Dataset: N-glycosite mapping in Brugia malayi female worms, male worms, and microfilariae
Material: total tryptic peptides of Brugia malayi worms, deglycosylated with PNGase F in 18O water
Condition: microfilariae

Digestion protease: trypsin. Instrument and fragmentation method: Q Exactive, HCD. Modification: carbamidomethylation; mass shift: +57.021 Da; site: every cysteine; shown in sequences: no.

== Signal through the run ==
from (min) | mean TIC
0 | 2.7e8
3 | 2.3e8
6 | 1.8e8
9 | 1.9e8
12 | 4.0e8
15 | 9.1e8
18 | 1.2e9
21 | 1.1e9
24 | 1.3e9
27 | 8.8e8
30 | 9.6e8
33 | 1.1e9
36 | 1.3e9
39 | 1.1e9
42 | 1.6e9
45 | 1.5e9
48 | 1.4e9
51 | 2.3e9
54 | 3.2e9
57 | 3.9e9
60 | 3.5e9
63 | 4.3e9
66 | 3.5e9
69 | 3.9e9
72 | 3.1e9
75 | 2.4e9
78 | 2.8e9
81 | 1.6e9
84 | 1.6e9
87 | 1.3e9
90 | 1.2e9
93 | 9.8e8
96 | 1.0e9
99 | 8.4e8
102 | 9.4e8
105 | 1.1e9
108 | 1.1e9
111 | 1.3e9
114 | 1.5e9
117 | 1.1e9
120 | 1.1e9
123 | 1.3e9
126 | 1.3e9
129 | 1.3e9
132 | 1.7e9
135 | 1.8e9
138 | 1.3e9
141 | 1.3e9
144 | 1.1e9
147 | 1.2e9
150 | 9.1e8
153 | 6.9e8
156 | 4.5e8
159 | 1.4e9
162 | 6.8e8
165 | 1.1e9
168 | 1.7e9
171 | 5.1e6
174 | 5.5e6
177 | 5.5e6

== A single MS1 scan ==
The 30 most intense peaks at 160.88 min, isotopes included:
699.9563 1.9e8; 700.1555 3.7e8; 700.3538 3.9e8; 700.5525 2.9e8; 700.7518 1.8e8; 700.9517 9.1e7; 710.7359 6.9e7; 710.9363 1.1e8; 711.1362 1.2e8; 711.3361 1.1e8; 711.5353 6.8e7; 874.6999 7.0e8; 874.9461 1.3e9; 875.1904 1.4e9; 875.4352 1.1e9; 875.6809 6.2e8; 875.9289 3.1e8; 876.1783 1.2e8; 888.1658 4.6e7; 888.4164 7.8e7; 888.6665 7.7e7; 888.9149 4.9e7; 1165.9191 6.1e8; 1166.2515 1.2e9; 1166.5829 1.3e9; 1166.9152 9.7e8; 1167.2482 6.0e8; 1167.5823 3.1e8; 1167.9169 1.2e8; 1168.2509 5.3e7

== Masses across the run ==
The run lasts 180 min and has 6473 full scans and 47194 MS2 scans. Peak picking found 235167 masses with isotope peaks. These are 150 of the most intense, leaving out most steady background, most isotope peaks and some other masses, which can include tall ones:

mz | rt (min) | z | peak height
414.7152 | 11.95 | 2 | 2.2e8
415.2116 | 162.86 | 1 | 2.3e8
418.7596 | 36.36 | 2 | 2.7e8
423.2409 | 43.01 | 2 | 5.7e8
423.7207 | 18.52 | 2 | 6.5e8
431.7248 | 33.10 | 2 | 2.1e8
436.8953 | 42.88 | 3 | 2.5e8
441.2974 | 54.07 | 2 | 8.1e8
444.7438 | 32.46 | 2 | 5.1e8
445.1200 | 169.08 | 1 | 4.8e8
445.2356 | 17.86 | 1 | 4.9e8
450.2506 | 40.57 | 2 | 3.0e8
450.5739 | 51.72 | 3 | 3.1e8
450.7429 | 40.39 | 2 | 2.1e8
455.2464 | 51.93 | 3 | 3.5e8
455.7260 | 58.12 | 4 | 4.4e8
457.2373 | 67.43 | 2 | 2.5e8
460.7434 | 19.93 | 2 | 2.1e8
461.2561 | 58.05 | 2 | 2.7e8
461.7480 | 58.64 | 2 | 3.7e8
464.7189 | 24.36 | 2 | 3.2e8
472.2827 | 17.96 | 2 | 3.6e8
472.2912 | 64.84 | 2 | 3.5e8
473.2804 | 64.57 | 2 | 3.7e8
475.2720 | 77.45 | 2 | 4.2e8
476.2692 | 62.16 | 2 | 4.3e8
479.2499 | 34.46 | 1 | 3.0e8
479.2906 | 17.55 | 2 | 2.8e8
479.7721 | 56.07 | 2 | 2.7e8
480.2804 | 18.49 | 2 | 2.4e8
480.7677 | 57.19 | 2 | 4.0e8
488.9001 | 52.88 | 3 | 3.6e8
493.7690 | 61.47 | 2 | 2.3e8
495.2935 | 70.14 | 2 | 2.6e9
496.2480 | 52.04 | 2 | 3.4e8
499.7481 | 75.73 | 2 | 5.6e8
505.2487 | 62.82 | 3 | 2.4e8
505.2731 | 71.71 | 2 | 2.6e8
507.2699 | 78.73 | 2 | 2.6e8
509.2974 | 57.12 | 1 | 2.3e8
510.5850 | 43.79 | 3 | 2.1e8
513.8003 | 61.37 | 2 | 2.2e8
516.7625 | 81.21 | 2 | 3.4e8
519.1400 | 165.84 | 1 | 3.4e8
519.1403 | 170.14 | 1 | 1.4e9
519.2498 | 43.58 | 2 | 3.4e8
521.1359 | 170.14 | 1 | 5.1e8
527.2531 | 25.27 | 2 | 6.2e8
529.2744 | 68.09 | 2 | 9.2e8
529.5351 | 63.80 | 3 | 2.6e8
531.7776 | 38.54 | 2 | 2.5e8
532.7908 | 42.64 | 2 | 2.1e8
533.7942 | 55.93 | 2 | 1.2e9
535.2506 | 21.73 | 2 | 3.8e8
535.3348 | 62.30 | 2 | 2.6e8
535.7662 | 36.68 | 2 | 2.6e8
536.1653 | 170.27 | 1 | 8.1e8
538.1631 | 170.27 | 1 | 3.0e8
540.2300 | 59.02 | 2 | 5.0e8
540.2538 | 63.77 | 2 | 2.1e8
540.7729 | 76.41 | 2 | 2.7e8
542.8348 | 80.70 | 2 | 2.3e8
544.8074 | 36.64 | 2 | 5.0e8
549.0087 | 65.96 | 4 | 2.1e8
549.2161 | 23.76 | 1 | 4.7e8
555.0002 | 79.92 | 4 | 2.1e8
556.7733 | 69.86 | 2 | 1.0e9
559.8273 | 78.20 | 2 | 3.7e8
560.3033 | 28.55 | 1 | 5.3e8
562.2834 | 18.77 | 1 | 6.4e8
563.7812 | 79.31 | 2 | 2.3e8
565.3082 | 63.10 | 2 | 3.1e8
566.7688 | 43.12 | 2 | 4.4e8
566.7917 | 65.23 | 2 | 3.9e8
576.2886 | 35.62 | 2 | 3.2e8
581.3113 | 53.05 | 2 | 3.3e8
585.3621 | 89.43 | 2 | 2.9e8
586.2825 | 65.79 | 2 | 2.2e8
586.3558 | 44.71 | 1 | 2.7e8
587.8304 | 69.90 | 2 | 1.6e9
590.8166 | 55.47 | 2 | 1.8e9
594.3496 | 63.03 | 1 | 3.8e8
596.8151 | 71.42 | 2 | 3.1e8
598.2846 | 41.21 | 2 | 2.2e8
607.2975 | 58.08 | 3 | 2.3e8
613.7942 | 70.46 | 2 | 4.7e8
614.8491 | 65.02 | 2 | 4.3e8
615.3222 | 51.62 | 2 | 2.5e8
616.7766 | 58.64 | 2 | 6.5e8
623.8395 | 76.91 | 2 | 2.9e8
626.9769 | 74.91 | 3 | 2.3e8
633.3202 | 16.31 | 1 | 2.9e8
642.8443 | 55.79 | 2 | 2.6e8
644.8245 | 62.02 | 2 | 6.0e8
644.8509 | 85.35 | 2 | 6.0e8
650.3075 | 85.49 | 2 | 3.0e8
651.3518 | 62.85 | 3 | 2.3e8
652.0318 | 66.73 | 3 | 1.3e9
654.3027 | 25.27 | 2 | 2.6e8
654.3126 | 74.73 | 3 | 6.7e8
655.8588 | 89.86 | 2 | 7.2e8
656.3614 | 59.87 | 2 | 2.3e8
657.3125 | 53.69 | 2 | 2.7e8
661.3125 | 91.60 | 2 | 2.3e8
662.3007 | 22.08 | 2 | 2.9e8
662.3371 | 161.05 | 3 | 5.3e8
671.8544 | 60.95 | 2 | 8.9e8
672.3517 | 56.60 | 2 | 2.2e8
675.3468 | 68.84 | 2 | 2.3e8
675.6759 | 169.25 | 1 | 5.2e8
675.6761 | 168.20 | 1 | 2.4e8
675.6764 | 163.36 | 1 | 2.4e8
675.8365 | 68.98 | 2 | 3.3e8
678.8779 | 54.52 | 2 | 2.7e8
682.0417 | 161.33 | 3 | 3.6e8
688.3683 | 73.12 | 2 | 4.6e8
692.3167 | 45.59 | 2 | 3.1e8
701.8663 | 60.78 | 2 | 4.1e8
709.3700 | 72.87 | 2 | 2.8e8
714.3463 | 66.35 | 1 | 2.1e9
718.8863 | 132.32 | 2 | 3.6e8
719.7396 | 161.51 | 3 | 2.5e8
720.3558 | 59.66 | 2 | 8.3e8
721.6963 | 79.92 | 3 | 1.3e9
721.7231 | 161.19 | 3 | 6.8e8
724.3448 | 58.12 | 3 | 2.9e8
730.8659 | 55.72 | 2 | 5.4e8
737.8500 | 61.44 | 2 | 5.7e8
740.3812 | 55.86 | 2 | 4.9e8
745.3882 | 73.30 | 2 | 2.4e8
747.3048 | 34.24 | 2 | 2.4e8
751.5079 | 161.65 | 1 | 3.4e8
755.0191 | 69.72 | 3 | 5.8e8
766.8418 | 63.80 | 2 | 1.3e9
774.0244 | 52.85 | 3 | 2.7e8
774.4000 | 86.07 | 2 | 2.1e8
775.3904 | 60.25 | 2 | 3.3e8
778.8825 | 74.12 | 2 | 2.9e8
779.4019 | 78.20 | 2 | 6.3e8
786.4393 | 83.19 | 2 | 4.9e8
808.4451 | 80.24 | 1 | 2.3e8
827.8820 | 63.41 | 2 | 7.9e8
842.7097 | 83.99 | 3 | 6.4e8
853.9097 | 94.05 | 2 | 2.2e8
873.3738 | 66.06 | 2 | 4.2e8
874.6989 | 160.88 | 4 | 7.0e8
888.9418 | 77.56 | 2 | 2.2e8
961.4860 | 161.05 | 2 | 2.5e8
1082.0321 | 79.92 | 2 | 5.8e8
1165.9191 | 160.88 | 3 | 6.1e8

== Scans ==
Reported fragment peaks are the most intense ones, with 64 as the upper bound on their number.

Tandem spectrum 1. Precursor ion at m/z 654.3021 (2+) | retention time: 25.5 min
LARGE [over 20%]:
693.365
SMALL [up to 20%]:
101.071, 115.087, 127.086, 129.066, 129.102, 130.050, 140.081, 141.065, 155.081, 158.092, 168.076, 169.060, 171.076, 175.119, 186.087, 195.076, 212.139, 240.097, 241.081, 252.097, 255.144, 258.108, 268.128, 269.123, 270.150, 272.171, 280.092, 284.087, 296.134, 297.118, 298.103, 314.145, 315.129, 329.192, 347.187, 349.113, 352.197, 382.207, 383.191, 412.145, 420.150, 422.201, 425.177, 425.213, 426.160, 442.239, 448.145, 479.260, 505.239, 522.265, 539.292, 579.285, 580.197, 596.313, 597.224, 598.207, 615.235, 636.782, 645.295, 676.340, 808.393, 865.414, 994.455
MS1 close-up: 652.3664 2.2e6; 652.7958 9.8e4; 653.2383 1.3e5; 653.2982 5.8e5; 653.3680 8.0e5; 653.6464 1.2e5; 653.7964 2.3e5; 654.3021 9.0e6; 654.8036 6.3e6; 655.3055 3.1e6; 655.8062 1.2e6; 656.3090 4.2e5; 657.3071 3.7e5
Suggested sequence: QGQEGDPGPP[+15.9949]GPR
Reliability: probable
Protein: Bm9359 (Bm9359, A0A0J9YC28)
Peak assignments: 175.119 [y1], 272.171 [y2], 329.192 [y3], 442.239 [y4], 539.292 [y5], 596.313 [y6], 693.365 [y7], 347.187 [y7++], 808.393 [y8], 865.414 [y9], 994.455 [y10], 186.087 [b2], 314.145 [b3], 615.235 [b6], 255.144 [y2-NH3], 425.213 [y4-NH3], 522.265 [y5-NH3], 579.285 [y6-NH3], 676.340 [y7-NH3], 168.076 [b2-H2O], 169.060 [b2-NH3], 296.134 [b3-H2O], 297.118 [b3-NH3], 425.177 [b4-H2O], 426.160 [b4-NH3], 597.224 [b6-H2O], 598.207 [b6-NH3], 101.071 [a1], 158.092 [a2], 645.295 [precursor-H2O++], 127.086 [internal PG-CO], 155.081 [internal PG], 171.076 [internal P[+15.9949]G], 240.097 [internal QE-H2O], 258.108 [internal QE], 268.128 [internal GPP[+15.9949]], 315.129 [internal GQE], 422.201 [internal PGPP[+15.9949]G]

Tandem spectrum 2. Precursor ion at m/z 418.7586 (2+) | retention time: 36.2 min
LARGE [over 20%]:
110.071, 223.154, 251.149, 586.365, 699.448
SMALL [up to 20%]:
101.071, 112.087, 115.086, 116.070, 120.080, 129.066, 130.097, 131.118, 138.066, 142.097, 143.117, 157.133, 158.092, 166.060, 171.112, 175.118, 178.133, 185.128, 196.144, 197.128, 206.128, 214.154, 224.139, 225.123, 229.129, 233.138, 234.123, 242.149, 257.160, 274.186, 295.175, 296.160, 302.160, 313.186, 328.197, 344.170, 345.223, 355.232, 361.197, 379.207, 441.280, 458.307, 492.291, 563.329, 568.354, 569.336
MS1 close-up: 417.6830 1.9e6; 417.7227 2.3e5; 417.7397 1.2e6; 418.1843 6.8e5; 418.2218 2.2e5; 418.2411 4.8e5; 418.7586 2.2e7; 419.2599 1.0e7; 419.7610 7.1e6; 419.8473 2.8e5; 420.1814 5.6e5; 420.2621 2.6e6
Suggested sequence: HLQLAVR
Reliability: confident
Protein: Histone H2A (Bm9762, A0A4E9FLE5)
Peak assignments: 175.118 [y1], 274.186 [y2], 345.223 [y3], 458.307 [y4], 586.365 [y5], 699.448 [y6], 251.149 [b2], 379.207 [b3], 492.291 [b4], 563.329 [b5], 158.092 [y1-NH3], 257.160 [y2-NH3], 328.197 [y3-NH3], 441.280 [y4-NH3], 569.336 [y5-NH3], 233.138 [b2-H2O], 361.197 [b3-H2O], 223.154 [a2], 143.117 [internal AV-CO], 157.133 [internal LA-CO], 171.112 [internal AV], 185.128 [internal LA], 214.154 [internal LQ-CO], 242.149 [internal LQ], 313.186 [internal QLA], 355.232 [internal LQL], 101.071 [Imm-Q], 110.071 [Imm-H], 112.087 [Imm-R-NH3]

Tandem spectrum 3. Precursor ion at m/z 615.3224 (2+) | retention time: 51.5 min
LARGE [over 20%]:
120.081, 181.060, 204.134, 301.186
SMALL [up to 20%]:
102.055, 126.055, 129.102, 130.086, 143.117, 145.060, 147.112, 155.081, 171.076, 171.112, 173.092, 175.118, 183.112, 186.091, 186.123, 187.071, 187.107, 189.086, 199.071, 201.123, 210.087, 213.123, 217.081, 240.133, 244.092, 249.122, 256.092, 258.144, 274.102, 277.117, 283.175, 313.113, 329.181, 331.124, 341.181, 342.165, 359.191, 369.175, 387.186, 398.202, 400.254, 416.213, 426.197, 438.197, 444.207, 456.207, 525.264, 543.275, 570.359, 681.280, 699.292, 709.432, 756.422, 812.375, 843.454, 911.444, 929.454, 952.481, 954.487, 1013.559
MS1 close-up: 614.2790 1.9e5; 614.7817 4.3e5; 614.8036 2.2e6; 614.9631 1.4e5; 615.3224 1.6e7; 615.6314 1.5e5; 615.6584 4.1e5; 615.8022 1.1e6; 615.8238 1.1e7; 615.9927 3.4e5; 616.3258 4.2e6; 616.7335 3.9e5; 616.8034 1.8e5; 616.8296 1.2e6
Suggested sequence: ESGLSGEGLVPGK
Reliability: confident
Protein: Galectin (Bma-lec-2, A0A0H5S1P8)
Peak assignments: 147.112 [y1], 204.134 [y2], 301.186 [y3], 400.254 [y4], 570.359 [y6], 756.422 [y8], 843.454 [y9], 1013.559 [y11], 217.081 [b2], 274.102 [b3], 387.186 [b4], 929.454 [b10], 129.102 [y1-H2O], 130.086 [y1-NH3], 186.123 [y2-H2O], 187.107 [y2-NH3], 283.175 [y3-H2O], 199.071 [b2-H2O], 256.092 [b3-H2O], 369.175 [b4-H2O], 456.207 [b5-H2O], 699.292 [b8-H2O], 812.375 [b9-H2O], 911.444 [b10-H2O], 102.055 [a1], 189.086 [a2], 359.191 [a4], 143.117 [internal GL-CO], 145.060 [internal SG], 155.081 [internal PG], 171.112 [internal GL], 183.112 [internal LS-H2O], 187.071 [internal GE], 201.123 [internal LS], 240.133 [internal SGL-H2O], 244.092 [internal GEG], 258.144 [internal SGL], 331.124 [internal SGEG]

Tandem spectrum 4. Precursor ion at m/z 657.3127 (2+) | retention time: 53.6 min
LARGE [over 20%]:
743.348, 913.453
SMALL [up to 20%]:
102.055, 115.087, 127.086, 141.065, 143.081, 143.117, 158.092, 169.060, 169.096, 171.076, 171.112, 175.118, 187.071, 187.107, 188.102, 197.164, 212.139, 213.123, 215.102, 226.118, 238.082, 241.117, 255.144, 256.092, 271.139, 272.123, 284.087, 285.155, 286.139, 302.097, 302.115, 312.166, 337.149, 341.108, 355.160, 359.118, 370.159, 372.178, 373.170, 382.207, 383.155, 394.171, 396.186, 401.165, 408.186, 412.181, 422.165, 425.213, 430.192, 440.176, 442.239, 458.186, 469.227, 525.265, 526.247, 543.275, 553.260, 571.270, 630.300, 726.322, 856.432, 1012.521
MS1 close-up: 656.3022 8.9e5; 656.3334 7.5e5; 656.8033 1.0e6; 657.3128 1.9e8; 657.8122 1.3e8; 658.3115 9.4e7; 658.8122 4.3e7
Suggested sequence: EGDVGLP[+15.9949]GMP[+15.9949]GPR
Reliability: likely
Protein: Bm10495 (Bm10495, A0A1P6CFM9), if the peptide is right
Peak assignments: 175.118 [y1], 442.239 [y4], 630.300 [y6], 743.348 [y7], 372.178 [y7++], 856.432 [y8], 913.453 [y9], 1012.521 [y10], 187.071 [b2], 302.097 [b3], 401.165 [b4], 458.186 [b5], 571.270 [b6], 158.092 [y1-NH3], 255.144 [y2-NH3], 312.166 [y3-NH3], 425.213 [y4-NH3], 726.322 [y7-NH3], 169.060 [b2-H2O], 284.087 [b3-H2O], 383.155 [b4-H2O], 440.176 [b5-H2O], 553.260 [b6-H2O], 102.055 [a1], 373.170 [a4], 430.192 [a5], 543.275 [a6], 143.081 [internal P[+15.9949]G-CO], 143.117 [internal GL-CO], 171.076 [internal P[+15.9949]G], 171.112 [internal GL], 187.107 [internal DV-CO], 215.102 [internal DV], 272.123 [internal GDV], 302.115 [internal P[+15.9949]GM]

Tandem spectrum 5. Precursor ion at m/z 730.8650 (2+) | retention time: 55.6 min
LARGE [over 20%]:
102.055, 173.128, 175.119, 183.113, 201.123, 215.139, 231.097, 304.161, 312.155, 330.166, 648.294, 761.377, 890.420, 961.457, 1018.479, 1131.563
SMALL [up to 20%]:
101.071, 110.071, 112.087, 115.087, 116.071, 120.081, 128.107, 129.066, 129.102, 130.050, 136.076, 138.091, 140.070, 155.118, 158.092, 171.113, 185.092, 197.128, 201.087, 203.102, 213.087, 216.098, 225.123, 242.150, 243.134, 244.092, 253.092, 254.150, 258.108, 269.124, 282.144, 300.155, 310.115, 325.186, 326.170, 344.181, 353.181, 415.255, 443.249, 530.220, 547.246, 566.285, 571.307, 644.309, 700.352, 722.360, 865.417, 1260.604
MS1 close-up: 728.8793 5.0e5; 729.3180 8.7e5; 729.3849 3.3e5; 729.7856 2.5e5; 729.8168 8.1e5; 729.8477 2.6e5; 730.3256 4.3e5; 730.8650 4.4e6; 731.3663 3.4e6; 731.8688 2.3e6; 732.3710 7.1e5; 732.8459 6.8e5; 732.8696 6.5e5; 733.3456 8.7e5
Suggested sequence: VTELGAELTNEER
Reliability: confident
Protein: 14-3-3-like protein 2, putative (Bm4259, A0A1P6C0L3)
Peak assignments: 175.119 [y1], 304.161 [y2], 547.246 [y4], 648.294 [y5], 761.377 [y6], 890.420 [y7], 961.457 [y8], 1018.479 [y9], 1131.563 [y10], 566.285 [y10++], 1260.604 [y11], 201.123 [b2], 330.166 [b3], 443.249 [b4], 571.307 [b6], 700.352 [b7], 158.092 [y1-NH3], 530.220 [y4-NH3], 183.113 [b2-H2O], 312.155 [b3-H2O], 173.128 [a2], 415.255 [a4], 101.071 [internal GA-CO], 129.066 [internal GA], 171.113 [internal LG], 197.128 [internal LT-H2O], 201.087 [internal AE], 203.102 [internal TE-CO], 213.087 [internal TE-H2O], 215.139 [internal LT], 216.098 [internal TN], 225.123 [internal EL-H2O], 231.097 [internal TE], 242.150 [internal LGA], 243.134 [internal EL], 244.092 [internal NE], 258.108 [internal GAE], 282.144 [internal ELG-H2O], 300.155 [internal ELG], 326.170 [internal TEL-H2O], 344.181 [internal TEL], 102.055 [Imm-E], 112.087 [Imm-R-NH3]

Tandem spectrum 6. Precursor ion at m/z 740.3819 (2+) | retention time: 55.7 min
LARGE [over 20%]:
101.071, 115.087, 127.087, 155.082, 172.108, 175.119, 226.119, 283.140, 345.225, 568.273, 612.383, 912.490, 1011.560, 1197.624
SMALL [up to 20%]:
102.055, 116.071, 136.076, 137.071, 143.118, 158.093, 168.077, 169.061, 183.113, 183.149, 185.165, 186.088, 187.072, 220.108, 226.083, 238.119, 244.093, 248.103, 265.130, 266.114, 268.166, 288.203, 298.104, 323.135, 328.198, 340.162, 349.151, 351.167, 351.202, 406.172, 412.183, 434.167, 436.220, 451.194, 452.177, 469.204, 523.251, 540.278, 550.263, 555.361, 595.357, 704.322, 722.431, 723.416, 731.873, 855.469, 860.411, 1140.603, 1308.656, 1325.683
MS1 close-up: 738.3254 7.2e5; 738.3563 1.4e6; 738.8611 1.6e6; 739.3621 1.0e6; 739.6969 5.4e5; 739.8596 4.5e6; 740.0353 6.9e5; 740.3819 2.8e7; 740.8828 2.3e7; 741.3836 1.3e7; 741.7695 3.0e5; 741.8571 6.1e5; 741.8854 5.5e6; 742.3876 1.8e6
Suggested sequence: GPQGEVGDQGPLGLR
Reliability: confident
Protein: Bm10491 (Bm10491, A0A0J9YC92)
Peak assignments: 175.119 [y1], 288.203 [y2], 345.225 [y3], 555.361 [y5], 612.383 [y6], 855.469 [y8], 912.490 [y9], 1011.560 [y10], 1140.603 [y11], 1197.624 [y12], 1325.683 [y13], 155.082 [b2], 283.140 [b3], 340.162 [b4], 469.204 [b5], 568.273 [b6], 158.093 [y1-NH3], 328.198 [y3-NH3], 595.357 [y6-NH3], 723.416 [y7-NH3], 1308.656 [y13-NH3], 137.071 [b2-H2O], 265.130 [b3-H2O], 266.114 [b3-NH3], 323.135 [b4-NH3], 451.194 [b5-H2O], 452.177 [b5-NH3], 550.263 [b6-H2O], 127.087 [a2], 540.278 [a6], 731.873 [precursor-NH3++], 169.061 [internal GE-H2O], 186.088 [internal QG], 187.072 [internal GE], 226.119 [internal PQ], 244.093 [internal DQ], 268.166 [internal GPL], 412.183 [internal PQGE], 101.071 [Imm-Q], 102.055 [Imm-E]

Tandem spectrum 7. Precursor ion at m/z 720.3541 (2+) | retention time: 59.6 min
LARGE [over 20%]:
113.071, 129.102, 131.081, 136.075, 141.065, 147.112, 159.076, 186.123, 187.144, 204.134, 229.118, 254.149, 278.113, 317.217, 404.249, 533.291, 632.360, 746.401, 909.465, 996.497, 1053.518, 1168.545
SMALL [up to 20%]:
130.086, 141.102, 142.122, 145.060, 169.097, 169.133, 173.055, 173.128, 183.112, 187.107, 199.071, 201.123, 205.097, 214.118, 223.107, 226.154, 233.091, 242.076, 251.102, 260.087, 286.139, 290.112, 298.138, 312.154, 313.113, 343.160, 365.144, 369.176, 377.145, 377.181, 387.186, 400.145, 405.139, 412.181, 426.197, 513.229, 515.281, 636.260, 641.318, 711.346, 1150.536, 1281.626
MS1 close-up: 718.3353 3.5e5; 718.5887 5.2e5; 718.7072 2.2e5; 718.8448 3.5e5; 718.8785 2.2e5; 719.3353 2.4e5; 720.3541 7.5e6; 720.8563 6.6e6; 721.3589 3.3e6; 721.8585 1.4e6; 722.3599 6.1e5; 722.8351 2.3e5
Suggested sequence: GTIDGSYNVESLGK
Reliability: confident
Protein: Endochitinase (P29030)
Peak assignments: 147.112 [y1], 204.134 [y2], 317.217 [y3], 404.249 [y4], 533.291 [y5], 632.360 [y6], 746.401 [y7], 909.465 [y8], 996.497 [y9], 1053.518 [y10], 1168.545 [y11], 1281.626 [y12], 641.318 [y12++], 159.076 [b2], 387.186 [b4], 129.102 [y1-H2O], 130.086 [y1-NH3], 186.123 [y2-H2O], 187.107 [y2-NH3], 515.281 [y5-H2O], 1150.536 [y11-H2O], 141.065 [b2-H2O], 254.149 [b3-H2O], 369.176 [b4-H2O], 426.197 [b5-H2O], 513.229 [b6-H2O], 131.081 [a2], 711.346 [precursor-H2O++], 145.060 [internal GS], 173.055 [internal DG], 173.128 [internal SL-CO], 183.112 [internal SL-H2O], 201.123 [internal SL], 214.118 [internal NV], 223.107 [internal SY-CO], 229.118 [internal ID], 233.091 [internal SY-H2O], 242.076 [internal DGS-H2O], 251.102 [internal SY], 260.087 [internal DGS], 278.113 [internal YN], 286.139 [internal IDG], 343.160 [internal NVE], 365.144 [internal SYN], 377.181 [internal YNV], 136.075 [Imm-Y]

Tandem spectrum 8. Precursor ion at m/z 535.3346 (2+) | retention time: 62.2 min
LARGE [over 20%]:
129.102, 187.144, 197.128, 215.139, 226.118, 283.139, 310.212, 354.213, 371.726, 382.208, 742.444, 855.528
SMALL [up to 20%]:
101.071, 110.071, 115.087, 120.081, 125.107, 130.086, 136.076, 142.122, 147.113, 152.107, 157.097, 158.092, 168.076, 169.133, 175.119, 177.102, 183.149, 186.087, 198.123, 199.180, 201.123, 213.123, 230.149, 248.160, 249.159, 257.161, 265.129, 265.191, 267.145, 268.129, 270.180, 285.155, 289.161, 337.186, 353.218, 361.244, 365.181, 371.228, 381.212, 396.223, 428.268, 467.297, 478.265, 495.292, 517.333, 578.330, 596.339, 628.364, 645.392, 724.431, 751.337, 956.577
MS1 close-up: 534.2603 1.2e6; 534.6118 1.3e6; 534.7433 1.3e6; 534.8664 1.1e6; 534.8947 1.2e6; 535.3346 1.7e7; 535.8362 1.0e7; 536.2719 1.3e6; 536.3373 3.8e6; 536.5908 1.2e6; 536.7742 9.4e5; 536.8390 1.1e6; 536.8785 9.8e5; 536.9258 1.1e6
Suggested sequence: ITLPQGVITK
Reliability: confident
Protein: Bm8701 (Bm8701, A0A0H5S1Y9)
Peak assignments: 147.113 [y1], 248.160 [y2], 361.244 [y3], 517.333 [y5], 645.392 [y6], 742.444 [y7], 371.726 [y7++], 855.528 [y8], 428.268 [y8++], 956.577 [y9], 215.139 [b2], 129.102 [y1-H2O], 130.086 [y1-NH3], 230.149 [y2-H2O], 628.364 [y6-NH3], 724.431 [y7-H2O], 197.128 [b2-H2O], 310.212 [b3-H2O], 187.144 [a2], 157.097 [internal GV], 158.092 [internal QG-CO], 186.087 [internal QG], 198.123 [internal PQ-CO], 226.118 [internal PQ], 270.180 [internal GVI], 283.139 [internal PQG], 285.155 [internal QGV], 371.228 [internal GVIT], 382.208 [internal PQGV], 396.223 [internal LPQG], 495.292 [internal PQGVI], 596.339 [internal PQGVIT], 101.071 [Imm-Q]

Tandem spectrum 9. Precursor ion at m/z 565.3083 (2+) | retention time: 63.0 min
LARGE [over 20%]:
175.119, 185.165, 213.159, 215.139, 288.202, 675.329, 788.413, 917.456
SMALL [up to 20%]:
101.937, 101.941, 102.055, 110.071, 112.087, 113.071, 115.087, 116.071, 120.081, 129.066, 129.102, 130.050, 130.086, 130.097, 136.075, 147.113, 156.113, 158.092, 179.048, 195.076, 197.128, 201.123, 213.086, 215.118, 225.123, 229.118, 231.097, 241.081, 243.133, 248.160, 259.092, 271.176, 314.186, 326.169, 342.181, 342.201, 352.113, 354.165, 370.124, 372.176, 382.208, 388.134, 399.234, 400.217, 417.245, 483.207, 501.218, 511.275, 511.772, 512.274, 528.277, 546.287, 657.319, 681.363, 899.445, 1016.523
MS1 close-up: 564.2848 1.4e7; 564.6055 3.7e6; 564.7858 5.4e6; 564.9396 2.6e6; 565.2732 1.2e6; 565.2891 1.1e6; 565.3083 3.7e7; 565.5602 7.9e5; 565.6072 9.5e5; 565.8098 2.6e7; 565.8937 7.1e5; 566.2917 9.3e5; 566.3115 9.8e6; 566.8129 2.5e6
Suggested sequence: IVELEEELR
Reliability: confident
Protein: BMA-LEV-11, isoform e (Bma-lev-11, A0A0J9YBS9)
Peak assignments: 175.119 [y1], 288.202 [y2], 417.245 [y3], 546.287 [y4], 675.329 [y5], 788.413 [y6], 917.456 [y7], 1016.523 [y8], 213.159 [b2], 342.201 [b3], 158.092 [y1-NH3], 271.176 [y2-NH3], 399.234 [y3-H2O], 400.217 [y3-NH3], 528.277 [y4-H2O], 657.319 [y5-H2O], 899.445 [y7-H2O], 185.165 [a2], 201.123 [internal VE-CO], 215.139 [internal EL-CO], 225.123 [internal EL-H2O], 229.118 [internal VE], 231.097 [internal EE-CO], 241.081 [internal EE-H2O], 243.133 [internal EL], 259.092 [internal EE], 354.165 [internal ELE-H2O], 370.124 [internal EEE-H2O], 372.176 [internal ELE], 388.134 [internal EEE], 501.218 [internal ELEE], 102.055 [Imm-E], 112.087 [Imm-R-NH3]

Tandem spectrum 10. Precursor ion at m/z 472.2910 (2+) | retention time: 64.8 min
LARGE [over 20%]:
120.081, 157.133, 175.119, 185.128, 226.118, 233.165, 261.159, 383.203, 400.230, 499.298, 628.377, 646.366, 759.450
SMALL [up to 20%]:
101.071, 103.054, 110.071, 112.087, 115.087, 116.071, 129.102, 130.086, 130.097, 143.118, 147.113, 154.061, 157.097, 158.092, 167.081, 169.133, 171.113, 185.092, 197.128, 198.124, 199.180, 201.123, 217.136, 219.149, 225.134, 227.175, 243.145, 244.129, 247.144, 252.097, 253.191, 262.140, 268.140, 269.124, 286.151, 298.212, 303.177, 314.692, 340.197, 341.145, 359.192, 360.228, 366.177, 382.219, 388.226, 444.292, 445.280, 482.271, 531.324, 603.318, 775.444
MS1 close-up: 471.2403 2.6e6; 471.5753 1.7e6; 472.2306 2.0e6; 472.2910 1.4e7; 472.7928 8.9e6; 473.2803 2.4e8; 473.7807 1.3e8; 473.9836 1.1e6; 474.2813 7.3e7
Suggested sequence: ALLFVPQR
Reliability: confident
Protein: Heat shock protein 90 (bma-hsp-90, A0A0H5S7Y7)
Peak assignments: 175.119 [y1], 303.177 [y2], 400.230 [y3], 499.298 [y4], 646.366 [y5], 759.450 [y6], 185.128 [b2], 298.212 [b3], 445.280 [b4], 158.092 [y1-NH3], 286.151 [y2-NH3], 382.219 [y3-H2O], 383.203 [y3-NH3], 482.271 [y4-NH3], 157.133 [a2], 169.133 [internal VP-CO], 197.128 [internal VP], 198.124 [internal PQ-CO], 199.180 [internal LL-CO], 219.149 [internal FV-CO], 226.118 [internal PQ], 227.175 [internal LL], 233.165 [internal LF-CO], 247.144 [internal FV], 261.159 [internal LF], 360.228 [internal LFV], 101.071 [Imm-Q], 112.087 [Imm-R-NH3], 120.081 [Imm-F]

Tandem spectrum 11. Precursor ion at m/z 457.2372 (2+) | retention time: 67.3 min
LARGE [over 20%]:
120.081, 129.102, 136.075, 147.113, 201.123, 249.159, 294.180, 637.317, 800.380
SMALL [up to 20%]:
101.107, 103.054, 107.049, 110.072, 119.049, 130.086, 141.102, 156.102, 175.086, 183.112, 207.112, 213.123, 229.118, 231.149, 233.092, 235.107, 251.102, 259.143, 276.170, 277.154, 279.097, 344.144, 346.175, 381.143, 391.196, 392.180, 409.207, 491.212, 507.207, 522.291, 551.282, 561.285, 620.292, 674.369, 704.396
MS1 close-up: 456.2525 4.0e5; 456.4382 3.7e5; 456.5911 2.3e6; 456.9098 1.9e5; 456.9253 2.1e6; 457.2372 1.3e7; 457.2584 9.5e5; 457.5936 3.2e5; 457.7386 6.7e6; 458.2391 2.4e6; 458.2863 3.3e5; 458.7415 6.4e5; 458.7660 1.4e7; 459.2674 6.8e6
Suggested sequence: LYDLDFK
Reliability: confident
Protein: Enolase (Bma-enol-1.2, A0A4E9FFQ5)
Peak assignments: 147.113 [y1], 294.180 [y2], 409.207 [y3], 522.291 [y4], 637.317 [y5], 800.380 [y6], 277.154 [b2], 392.180 [b3], 620.292 [b5], 129.102 [y1-H2O], 130.086 [y1-NH3], 276.170 [y2-H2O], 391.196 [y3-H2O], 259.143 [b2-H2O], 249.159 [a2], 201.123 [internal DL-CO], 229.118 [internal DL], 251.102 [internal YD-CO], 279.097 [internal YD], 344.144 [internal DLD], 491.212 [internal DLDF], 507.207 [internal YDLD], 101.107 [Imm-K], 120.081 [Imm-F], 136.075 [Imm-Y]

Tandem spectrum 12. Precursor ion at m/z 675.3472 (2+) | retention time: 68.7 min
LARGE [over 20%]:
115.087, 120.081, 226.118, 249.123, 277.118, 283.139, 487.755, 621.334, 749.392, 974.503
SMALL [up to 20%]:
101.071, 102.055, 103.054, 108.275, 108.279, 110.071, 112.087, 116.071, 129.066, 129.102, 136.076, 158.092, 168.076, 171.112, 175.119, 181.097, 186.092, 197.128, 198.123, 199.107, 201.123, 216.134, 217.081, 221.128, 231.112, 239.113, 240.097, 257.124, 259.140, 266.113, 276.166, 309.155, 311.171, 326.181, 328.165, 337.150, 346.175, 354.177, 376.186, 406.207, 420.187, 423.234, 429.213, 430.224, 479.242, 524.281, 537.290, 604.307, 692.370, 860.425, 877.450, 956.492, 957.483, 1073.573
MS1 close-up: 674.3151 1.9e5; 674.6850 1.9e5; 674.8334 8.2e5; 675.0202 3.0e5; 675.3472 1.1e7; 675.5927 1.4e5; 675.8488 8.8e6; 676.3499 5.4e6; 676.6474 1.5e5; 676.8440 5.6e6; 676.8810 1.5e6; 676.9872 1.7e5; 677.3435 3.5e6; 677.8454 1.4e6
Suggested sequence: FEVPQGAPTFTR
Reliability: confident
Protein: BMA-DIM-1 (bma-dim-1, A0A0K0J5A2)
Peak assignments: 175.119 [y1], 276.166 [y2], 423.234 [y3], 524.281 [y4], 621.334 [y5], 692.370 [y6], 749.392 [y7], 877.450 [y8], 974.503 [y9], 487.755 [y9++], 1073.573 [y10], 537.290 [y10++], 277.118 [b2], 376.186 [b3], 158.092 [y1-NH3], 259.140 [y2-NH3], 406.207 [y3-NH3], 604.307 [y5-NH3], 860.425 [y8-NH3], 430.224 [y8-H2O++], 956.492 [y9-H2O], 957.483 [y9-NH3], 479.242 [y9-NH3++], 249.123 [a2], 129.066 [internal GA], 171.112 [internal PT-CO], 181.097 [internal PT-H2O], 197.128 [internal VP], 198.123 [internal PQ-CO], 199.107 [internal PT], 226.118 [internal PQ], 257.124 [internal QGA], 283.139 [internal PQG], 328.165 [internal PTF-H2O], 346.175 [internal PTF], 354.177 [internal PQGA], 101.071 [Imm-Q], 102.055 [Imm-E], 112.087 [Imm-R-NH3], 120.081 [Imm-F]

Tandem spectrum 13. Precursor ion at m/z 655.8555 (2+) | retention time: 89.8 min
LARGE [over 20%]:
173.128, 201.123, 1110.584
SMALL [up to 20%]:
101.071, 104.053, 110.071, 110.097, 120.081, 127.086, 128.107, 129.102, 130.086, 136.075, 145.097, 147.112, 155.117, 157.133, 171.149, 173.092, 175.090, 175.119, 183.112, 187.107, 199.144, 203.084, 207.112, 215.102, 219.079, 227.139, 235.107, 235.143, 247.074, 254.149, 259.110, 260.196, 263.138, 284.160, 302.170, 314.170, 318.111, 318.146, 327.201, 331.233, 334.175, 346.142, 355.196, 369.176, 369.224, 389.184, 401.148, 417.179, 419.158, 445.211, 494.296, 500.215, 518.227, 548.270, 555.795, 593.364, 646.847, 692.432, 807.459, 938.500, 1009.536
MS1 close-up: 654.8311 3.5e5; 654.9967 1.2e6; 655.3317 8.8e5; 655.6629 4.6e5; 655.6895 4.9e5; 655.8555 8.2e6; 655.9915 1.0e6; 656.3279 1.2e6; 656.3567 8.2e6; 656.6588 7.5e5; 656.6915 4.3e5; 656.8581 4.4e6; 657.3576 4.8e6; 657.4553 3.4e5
Suggested sequence: TVTAMDVVYALK
Reliability: confident
Protein: Histone H4 (Bm4113, A0A1P6C053)
Peak assignments: 147.112 [y1], 260.196 [y2], 331.233 [y3], 494.296 [y4], 593.364 [y5], 692.432 [y6], 807.459 [y7], 938.500 [y8], 1009.536 [y9], 1110.584 [y10], 555.795 [y10++], 201.123 [b2], 302.170 [b3], 129.102 [y1-H2O], 130.086 [y1-NH3], 183.112 [b2-H2O], 284.160 [b3-H2O], 355.196 [b4-H2O], 173.128 [a2], 646.847 [precursor-H2O++], 145.097 [internal TA-CO], 171.149 [internal VV-CO], 173.092 [internal TA], 175.090 [internal AM-CO], 187.107 [internal DV-CO], 199.144 [internal VV], 203.084 [internal AM], 207.112 [internal YA-CO], 215.102 [internal DV], 219.079 [internal MD-CO], 235.107 [internal YA], 235.143 [internal VY-CO], 247.074 [internal MD], 263.138 [internal VY], 314.170 [internal DVV], 318.111 [internal AMD], 334.175 [internal VYA], 346.142 [internal MDV], 417.179 [internal AMDV], 419.158 [internal TAMD], 445.211 [internal MDVV], 104.053 [Imm-M], 136.075 [Imm-Y]

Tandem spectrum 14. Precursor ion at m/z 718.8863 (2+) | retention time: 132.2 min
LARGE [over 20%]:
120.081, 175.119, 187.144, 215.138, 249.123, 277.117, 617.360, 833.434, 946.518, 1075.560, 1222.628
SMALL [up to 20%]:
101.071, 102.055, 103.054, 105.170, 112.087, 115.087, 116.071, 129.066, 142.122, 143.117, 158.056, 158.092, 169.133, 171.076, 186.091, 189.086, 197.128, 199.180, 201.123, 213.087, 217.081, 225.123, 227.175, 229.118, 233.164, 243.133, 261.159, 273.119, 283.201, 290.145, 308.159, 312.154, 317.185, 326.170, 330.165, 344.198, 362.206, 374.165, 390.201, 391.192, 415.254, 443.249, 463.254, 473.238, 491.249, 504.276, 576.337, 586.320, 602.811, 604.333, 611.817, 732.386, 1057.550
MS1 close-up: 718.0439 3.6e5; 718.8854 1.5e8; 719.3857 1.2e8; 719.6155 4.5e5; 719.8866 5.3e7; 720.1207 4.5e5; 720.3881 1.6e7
Suggested sequence: TLFEITDLLTDR
Reliability: confident
Protein: Bm10631 (17DIII, Q71TT6)
Peak assignments: 175.119 [y1], 290.145 [y2], 391.192 [y3], 504.276 [y4], 617.360 [y5], 732.386 [y6], 833.434 [y7], 946.518 [y8], 1075.560 [y9], 1222.628 [y10], 611.817 [y10++], 215.138 [b2], 362.206 [b3], 491.249 [b4], 604.333 [b5], 158.092 [y1-NH3], 273.119 [y2-NH3], 374.165 [y3-NH3], 1057.550 [y9-H2O], 602.811 [y10-H2O++], 197.128 [b2-H2O], 344.198 [b3-H2O], 473.238 [b4-H2O], 586.320 [b5-H2O], 187.144 [a2], 463.254 [a4], 576.337 [a5], 189.086 [internal TD-CO], 199.180 [internal LL-CO], 201.123 [internal DL-CO], 217.081 [internal TD], 225.123 [internal EI-H2O], 227.175 [internal LL], 229.118 [internal DL], 233.164 [internal LF-CO], 243.133 [internal EI], 249.123 [internal FE-CO], 261.159 [internal LF], 277.117 [internal FE], 312.154 [internal ITD-H2O], 330.165 [internal ITD], 390.201 [internal LFE], 443.249 [internal ITDL], 102.055 [Imm-E], 112.087 [Imm-R-NH3], 120.081 [Imm-F]

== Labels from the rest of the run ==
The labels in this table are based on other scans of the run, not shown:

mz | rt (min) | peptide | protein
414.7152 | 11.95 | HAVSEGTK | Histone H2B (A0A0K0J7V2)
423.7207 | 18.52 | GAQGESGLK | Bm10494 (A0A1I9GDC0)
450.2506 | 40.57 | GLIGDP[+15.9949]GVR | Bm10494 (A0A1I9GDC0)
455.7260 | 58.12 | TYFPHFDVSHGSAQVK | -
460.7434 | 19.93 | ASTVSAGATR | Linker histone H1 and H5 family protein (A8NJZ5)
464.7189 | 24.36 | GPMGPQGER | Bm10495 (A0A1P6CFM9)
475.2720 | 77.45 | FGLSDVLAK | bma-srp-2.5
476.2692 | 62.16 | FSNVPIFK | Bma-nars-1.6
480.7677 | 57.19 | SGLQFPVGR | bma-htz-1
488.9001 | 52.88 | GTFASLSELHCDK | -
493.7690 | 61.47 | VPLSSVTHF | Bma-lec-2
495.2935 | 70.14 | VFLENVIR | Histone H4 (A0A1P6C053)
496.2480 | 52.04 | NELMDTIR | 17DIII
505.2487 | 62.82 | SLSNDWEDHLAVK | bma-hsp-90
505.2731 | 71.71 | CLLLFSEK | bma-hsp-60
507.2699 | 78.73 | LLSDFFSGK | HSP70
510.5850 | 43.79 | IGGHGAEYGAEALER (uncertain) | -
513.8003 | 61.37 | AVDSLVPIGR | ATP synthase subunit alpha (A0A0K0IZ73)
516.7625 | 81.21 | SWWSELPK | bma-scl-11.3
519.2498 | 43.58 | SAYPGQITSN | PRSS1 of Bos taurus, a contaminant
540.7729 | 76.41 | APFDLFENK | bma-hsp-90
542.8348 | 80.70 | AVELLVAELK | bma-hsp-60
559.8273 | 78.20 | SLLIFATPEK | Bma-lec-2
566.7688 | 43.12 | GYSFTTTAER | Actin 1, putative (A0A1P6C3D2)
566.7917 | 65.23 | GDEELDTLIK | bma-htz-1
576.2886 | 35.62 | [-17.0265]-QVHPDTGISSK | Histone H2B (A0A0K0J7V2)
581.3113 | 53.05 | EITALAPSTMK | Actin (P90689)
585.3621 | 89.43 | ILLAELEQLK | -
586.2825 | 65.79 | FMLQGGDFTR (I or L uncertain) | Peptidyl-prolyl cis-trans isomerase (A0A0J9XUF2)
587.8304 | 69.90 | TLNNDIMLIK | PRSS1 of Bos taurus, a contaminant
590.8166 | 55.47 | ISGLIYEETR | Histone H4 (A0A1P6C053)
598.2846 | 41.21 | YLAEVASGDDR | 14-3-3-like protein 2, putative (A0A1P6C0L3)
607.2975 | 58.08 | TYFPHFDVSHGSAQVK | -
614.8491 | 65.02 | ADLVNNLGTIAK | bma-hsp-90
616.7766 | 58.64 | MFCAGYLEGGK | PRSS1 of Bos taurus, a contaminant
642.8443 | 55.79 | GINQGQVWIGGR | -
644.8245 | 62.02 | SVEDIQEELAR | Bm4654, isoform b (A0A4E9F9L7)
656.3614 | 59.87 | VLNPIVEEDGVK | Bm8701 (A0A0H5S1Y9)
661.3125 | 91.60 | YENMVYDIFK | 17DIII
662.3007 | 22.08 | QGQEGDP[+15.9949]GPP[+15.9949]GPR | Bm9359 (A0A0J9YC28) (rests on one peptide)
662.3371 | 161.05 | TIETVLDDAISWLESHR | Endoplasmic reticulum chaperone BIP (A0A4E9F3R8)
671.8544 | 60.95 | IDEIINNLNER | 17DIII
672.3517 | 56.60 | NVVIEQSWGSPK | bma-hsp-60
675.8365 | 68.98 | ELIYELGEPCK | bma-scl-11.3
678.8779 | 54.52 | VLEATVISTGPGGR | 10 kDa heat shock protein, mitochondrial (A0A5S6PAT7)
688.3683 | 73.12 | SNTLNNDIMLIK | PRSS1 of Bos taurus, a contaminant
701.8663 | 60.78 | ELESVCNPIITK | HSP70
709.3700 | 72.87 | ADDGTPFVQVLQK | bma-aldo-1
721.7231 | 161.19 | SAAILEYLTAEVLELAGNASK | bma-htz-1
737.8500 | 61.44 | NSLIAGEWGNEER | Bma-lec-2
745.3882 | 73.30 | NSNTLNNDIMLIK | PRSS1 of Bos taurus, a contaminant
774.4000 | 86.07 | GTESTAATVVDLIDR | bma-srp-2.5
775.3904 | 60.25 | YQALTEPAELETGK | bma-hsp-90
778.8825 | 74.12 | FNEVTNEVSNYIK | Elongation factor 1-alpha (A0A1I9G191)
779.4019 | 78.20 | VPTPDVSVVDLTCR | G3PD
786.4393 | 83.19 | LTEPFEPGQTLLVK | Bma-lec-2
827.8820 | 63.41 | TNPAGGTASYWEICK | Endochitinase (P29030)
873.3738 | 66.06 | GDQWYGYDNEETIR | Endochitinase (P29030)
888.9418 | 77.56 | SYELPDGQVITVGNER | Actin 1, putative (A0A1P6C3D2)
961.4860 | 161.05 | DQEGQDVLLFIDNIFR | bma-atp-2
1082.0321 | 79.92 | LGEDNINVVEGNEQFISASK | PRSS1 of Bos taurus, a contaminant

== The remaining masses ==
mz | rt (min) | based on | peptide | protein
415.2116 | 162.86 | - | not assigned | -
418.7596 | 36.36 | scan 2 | HLQLAVR | Histone H2A (A0A4E9FLE5)
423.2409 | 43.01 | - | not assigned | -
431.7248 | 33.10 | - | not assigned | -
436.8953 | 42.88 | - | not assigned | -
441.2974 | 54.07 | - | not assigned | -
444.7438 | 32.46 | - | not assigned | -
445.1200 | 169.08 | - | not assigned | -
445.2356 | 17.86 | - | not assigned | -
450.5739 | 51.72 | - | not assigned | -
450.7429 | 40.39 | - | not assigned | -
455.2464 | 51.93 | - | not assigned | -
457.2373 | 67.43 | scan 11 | LYDLDFK | Bma-enol-1.2
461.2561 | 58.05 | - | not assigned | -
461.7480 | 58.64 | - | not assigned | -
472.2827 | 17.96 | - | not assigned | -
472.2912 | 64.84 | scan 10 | ALLFVPQR | bma-hsp-90
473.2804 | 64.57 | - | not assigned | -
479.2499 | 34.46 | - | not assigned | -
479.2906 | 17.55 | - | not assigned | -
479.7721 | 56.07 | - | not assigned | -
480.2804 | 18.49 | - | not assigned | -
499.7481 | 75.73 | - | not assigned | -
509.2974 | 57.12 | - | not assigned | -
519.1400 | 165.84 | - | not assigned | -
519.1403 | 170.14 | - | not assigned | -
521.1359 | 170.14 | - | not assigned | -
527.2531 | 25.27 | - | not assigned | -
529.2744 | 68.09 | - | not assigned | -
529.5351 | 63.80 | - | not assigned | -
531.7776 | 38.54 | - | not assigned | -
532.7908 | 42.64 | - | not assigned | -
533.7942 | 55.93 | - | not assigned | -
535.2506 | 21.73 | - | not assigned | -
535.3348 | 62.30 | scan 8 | ITLPQGVITK | Bm8701 (A0A0H5S1Y9)
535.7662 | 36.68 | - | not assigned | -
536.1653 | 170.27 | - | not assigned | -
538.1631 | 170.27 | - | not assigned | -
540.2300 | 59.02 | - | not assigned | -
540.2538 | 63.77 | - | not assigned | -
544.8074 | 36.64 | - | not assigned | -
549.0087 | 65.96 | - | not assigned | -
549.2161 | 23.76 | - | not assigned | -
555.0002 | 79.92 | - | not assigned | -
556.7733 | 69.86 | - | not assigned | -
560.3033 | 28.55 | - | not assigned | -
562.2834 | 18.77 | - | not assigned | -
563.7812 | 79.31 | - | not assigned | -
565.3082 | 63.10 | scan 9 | IVELEEELR | Bma-lev-11
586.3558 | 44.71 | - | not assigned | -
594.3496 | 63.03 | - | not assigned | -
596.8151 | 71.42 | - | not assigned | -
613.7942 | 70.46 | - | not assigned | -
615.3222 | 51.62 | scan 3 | ESGLSGEGLVPGK | Bma-lec-2
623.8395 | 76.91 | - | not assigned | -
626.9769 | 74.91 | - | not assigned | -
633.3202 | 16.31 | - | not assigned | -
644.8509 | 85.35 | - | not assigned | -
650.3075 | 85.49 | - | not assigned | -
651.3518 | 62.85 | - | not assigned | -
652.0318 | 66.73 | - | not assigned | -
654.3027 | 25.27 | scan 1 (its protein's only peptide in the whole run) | QGQEGDPGPP[+15.9949]GPR | Bm9359 (A0A0J9YC28) (rests on one peptide)
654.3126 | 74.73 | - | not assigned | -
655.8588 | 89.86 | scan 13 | TVTAMDVVYALK | Histone H4 (A0A1P6C053)
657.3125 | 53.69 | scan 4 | EGDVGLP[+15.9949]GMP[+15.9949]GPR (uncertain) | Bm10495 (A0A1P6CFM9), if the peptide is right
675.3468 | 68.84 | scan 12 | FEVPQGAPTFTR | bma-dim-1
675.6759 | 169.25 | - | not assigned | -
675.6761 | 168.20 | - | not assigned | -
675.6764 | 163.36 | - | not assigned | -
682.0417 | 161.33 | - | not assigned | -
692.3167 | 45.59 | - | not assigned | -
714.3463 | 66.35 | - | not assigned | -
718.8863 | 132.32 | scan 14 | TLFEITDLLTDR | 17DIII
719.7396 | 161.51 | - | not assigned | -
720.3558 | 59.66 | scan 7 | GTIDGSYNVESLGK | Endochitinase (P29030)
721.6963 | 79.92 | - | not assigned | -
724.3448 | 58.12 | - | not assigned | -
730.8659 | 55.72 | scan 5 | VTELGAELTNEER | 14-3-3-like protein 2, putative (A0A1P6C0L3)
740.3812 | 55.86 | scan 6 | GPQGEVGDQGPLGLR | Bm10491 (A0A0J9YC92)
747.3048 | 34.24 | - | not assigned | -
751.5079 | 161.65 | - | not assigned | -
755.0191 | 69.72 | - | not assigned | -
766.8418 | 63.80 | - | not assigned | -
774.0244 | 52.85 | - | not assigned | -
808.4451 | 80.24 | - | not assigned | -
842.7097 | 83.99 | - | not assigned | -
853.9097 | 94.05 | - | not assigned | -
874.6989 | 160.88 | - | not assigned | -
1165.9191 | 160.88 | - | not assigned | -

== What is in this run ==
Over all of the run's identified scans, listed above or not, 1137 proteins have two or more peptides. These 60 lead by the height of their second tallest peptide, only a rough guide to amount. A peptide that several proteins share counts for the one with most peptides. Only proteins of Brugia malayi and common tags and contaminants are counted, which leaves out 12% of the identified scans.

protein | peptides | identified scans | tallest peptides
Histone H4 (Bm4113, A0A1P6C053) | 14 | 98 | 2.6e9 1.8e9 7.2e8
Endochitinase (P29030) | 39 | 216 | 8.3e8 7.9e8 4.2e8
Serine protease 1 (PRSS1, P00760, Bos taurus), a common contaminant | 28 | 113 | 1.6e9 6.5e8 5.8e8
Galectin (Bma-lec-2, A0A0H5S1P8) | 22 | 80 | 5.7e8 4.9e8 3.7e8
14-3-3-like protein 2, putative (Bm4259, A0A1P6C0L3) | 23 | 70 | 5.4e8 4.5e8 2.2e8
Actin 1, putative (Bm9237, A0A1P6C3D2) | 31 | 84 | 9.6e8 4.4e8 4.0e8
Heat shock 70 kDa protein (HSP70, P27541) | 50 | 118 | 5.2e8 4.1e8 3.1e8
Heat shock protein 90 (bma-hsp-90, A0A0H5S7Y7) | 45 | 102 | 4.3e8 4.1e8 3.5e8
Histone H2A (bma-htz-1, A0A0K0JIB9) | 9 | 14 | 6.8e8 4.0e8 3.9e8
Bm10631 (17DIII, Q71TT6) | 12 | 55 | 8.9e8 3.6e8 3.4e8
Bm4233, isoform a (bma-scl-11.3, A0A0J9Y762) | 18 | 46 | 3.4e8 3.3e8 8.5e7
Histone H2B (Bm2874, A0A0K0J7V2) | 11 | 57 | 2.7e9 3.2e8 2.5e8
Bm4536 (Bm4536, A0A0H5S6P0) | 20 | 47 | 5.2e8 3.2e8 5.8e7
Bm10494 (Bm10494, A0A1I9GDC0) | 3 | 5 | 6.5e8 3.0e8 4.0e6
Histone H2A (Bm9762, A0A4E9FLE5) | 25 | 88 | 2.3e9 2.7e8 1.4e8
Bm10495 (Bm10495, A0A1P6CFM9) | 3 | 9 | 3.2e8 2.7e8 1.6e8
Actin (P90689) | 6 | 13 | 3.3e8 2.6e8 6.5e6
Heat shock protein 60 (bma-hsp-60, A0A0K0JMP9) | 30 | 97 | 2.6e8 2.3e8 2.2e8
Bm8701 (Bm8701, A0A0H5S1Y9) | 13 | 27 | 2.6e8 2.3e8 6.6e7
Elongation factor 1-alpha (Bm5195, A0A1I9G191) | 25 | 66 | 2.9e8 2.2e8 2.0e8
Bm1988, isoform b (bma-srp-2.5, A0A0J9XMW6) | 20 | 61 | 4.2e8 2.1e8 1.6e8
ATP synthase subunit beta (bma-atp-2, A0A0H5SQ34) | 25 | 62 | 2.5e8 2.0e8 1.4e8
Asparagine--tRNA ligase, cytoplasmic (Bma-nars-1.6, A0A4E9FJW9) | 22 | 39 | 4.3e8 2.0e8 9.3e7
Enolase (Bma-enol-1.2, A0A4E9FFQ5) | 24 | 69 | 2.5e8 1.9e8 1.9e8
ADP/ATP translocase (Bm5459, A0A0I9N461) | 28 | 46 | 2.0e8 1.7e8 8.9e7
ATP synthase subunit alpha (Bm13837, A0A0K0IZ73) | 23 | 41 | 2.2e8 1.7e8 1.3e8
Fructose-bisphosphate aldolase (bma-aldo-1, A0A0H5S7G0) | 33 | 70 | 2.8e8 1.6e8 8.2e7
Cathepsin L-like cysteine proteinase (Bm-CPL-2, Q8IU32) | 29 | 46 | 1.7e8 1.6e8 1.4e8
Endoplasmic reticulum chaperone BIP (Bm13661, A0A4E9F3R8) | 28 | 62 | 5.3e8 1.5e8 8.8e7
Peroxiredoxin 2 (tsa-2, Q17172) | 13 | 27 | 2.8e8 1.5e8 6.1e7
Paramyosin (Q01202) | 58 | 95 | 1.7e8 1.4e8 1.3e8
BMA-CPL-7 (Bma-cpl-7, A0A0J9Y464) | 10 | 32 | 1.5e8 1.4e8 2.5e7
Linker histone H1 and H5 family protein (Bm1_04110, A8NJZ5) | 11 | 13 | 2.1e8 1.4e8 4.5e7
Glyceraldehyde-3-phosphate dehydrogenase (G3PD, P48812) | 31 | 80 | 6.3e8 1.3e8 5.0e7
10 kDa heat shock protein, mitochondrial (Bm13879, A0A5S6PAT7) | 7 | 9 | 2.7e8 1.3e8 1.5e7
Cahepsin L-like non-peptiedase homolog (Q75PZ6) | 18 | 35 | 1.6e8 1.2e8 9.8e7
BMA-RAB-1 (bma-rab-1, A0A0H5S8N4) | 10 | 18 | 1.4e8 1.2e8 7.7e7
Myosin heavy chain B (MHC B), putative (Bm3307, A0A4E9FJB5) | 87 | 135 | 1.3e8 1.1e8 9.6e7
BMA-MLC-3 (Bma-mlc-3, A0A4E9F0X4) | 14 | 23 | 1.6e8 1.1e8 1.0e8
Malate dehydrogenase (bma-mdh-2, A0A0H5SP26) | 17 | 44 | 1.5e8 1.0e8 1.0e8
BMA-LEV-11, isoform e (Bma-lev-11, A0A0J9YBS9) | 14 | 15 | 3.1e8 1.0e8 1.0e8
Cyanate hydratase (Bm10909, A0A0J9Y2G5) | 4 | 6 | 1.2e8 9.8e7 5.1e7
Bm4654, isoform b (Bm8362, A0A4E9F9L7) | 15 | 21 | 6.0e8 9.7e7 6.1e7
BMA-UNC-54 (bma-unc-54.2, A0A0K0JD94) | 100 | 136 | 1.6e8 9.2e7 7.6e7
RNA helicase (bma-hel-1, A0A0K0IYM5) | 15 | 32 | 1.1e8 9.0e7 3.9e7
BMA-DIM-1 (bma-dim-1, A0A0K0J5A2) | 16 | 31 | 2.3e8 8.9e7 5.4e7
L-lactate dehydrogenase (Bma-ldh-1, A0A0I9N7Y1) | 18 | 40 | 1.1e8 8.8e7 4.8e7
Tubulin alpha chain (Bm2748, A0A4E9EU60) | 21 | 40 | 1.0e8 8.5e7 6.5e7
Citrate synthase (bma-cts-1, A0A0H5S3C9) | 23 | 37 | 9.9e7 8.4e7 7.0e7
Peptidyl-prolyl cis-trans isomerase (Bm1_55850, A0A0J9XUF2) | 13 | 44 | 2.2e8 8.3e7 6.0e7
Bm2632, isoform a (Bm1_40180, A0A0J9Y321) | 8 | 18 | 9.0e7 8.2e7 6.5e7
BMA-HMG-1.1 (bma-hmg-1.1, A0A0K0JWH8) | 4 | 5 | 1.2e8 8.0e7 6.5e6
inorganic diphosphatase (bma-pyp-1, A0A0H5S079) | 12 | 32 | 1.3e8 7.9e7 4.7e7
D-lactate dehydratase (Bm1804, A0A0H5S602) | 13 | 29 | 1.5e8 7.9e7 7.2e7
S-methyl-5'-thioadenosine phosphorylase (Bm1716, A0A0K0J2R9) | 14 | 17 | 1.0e8 7.9e7 6.4e7
Bm8725 (Bm8725, Q6RCM3) | 5 | 7 | 8.1e7 7.9e7 3.7e7
Cytosol aminopeptidase domain-containing protein (Bma-lap-2, A0A4E9FSX9) | 22 | 32 | 8.6e7 7.8e7 7.2e7
1-Cys peroxiredoxin (Q9U5A0) | 14 | 16 | 8.6e7 7.8e7 4.6e7
BMA-LMN-1, isoform c (Bma-lmn-1, A0A1I9G628) | 27 | 34 | 8.2e7 7.6e7 5.7e7
Barrier-to-autointegration factor 1 (Bma-baf-1, A0A0K0J385) | 8 | 14 | 1.4e8 7.5e7 2.2e7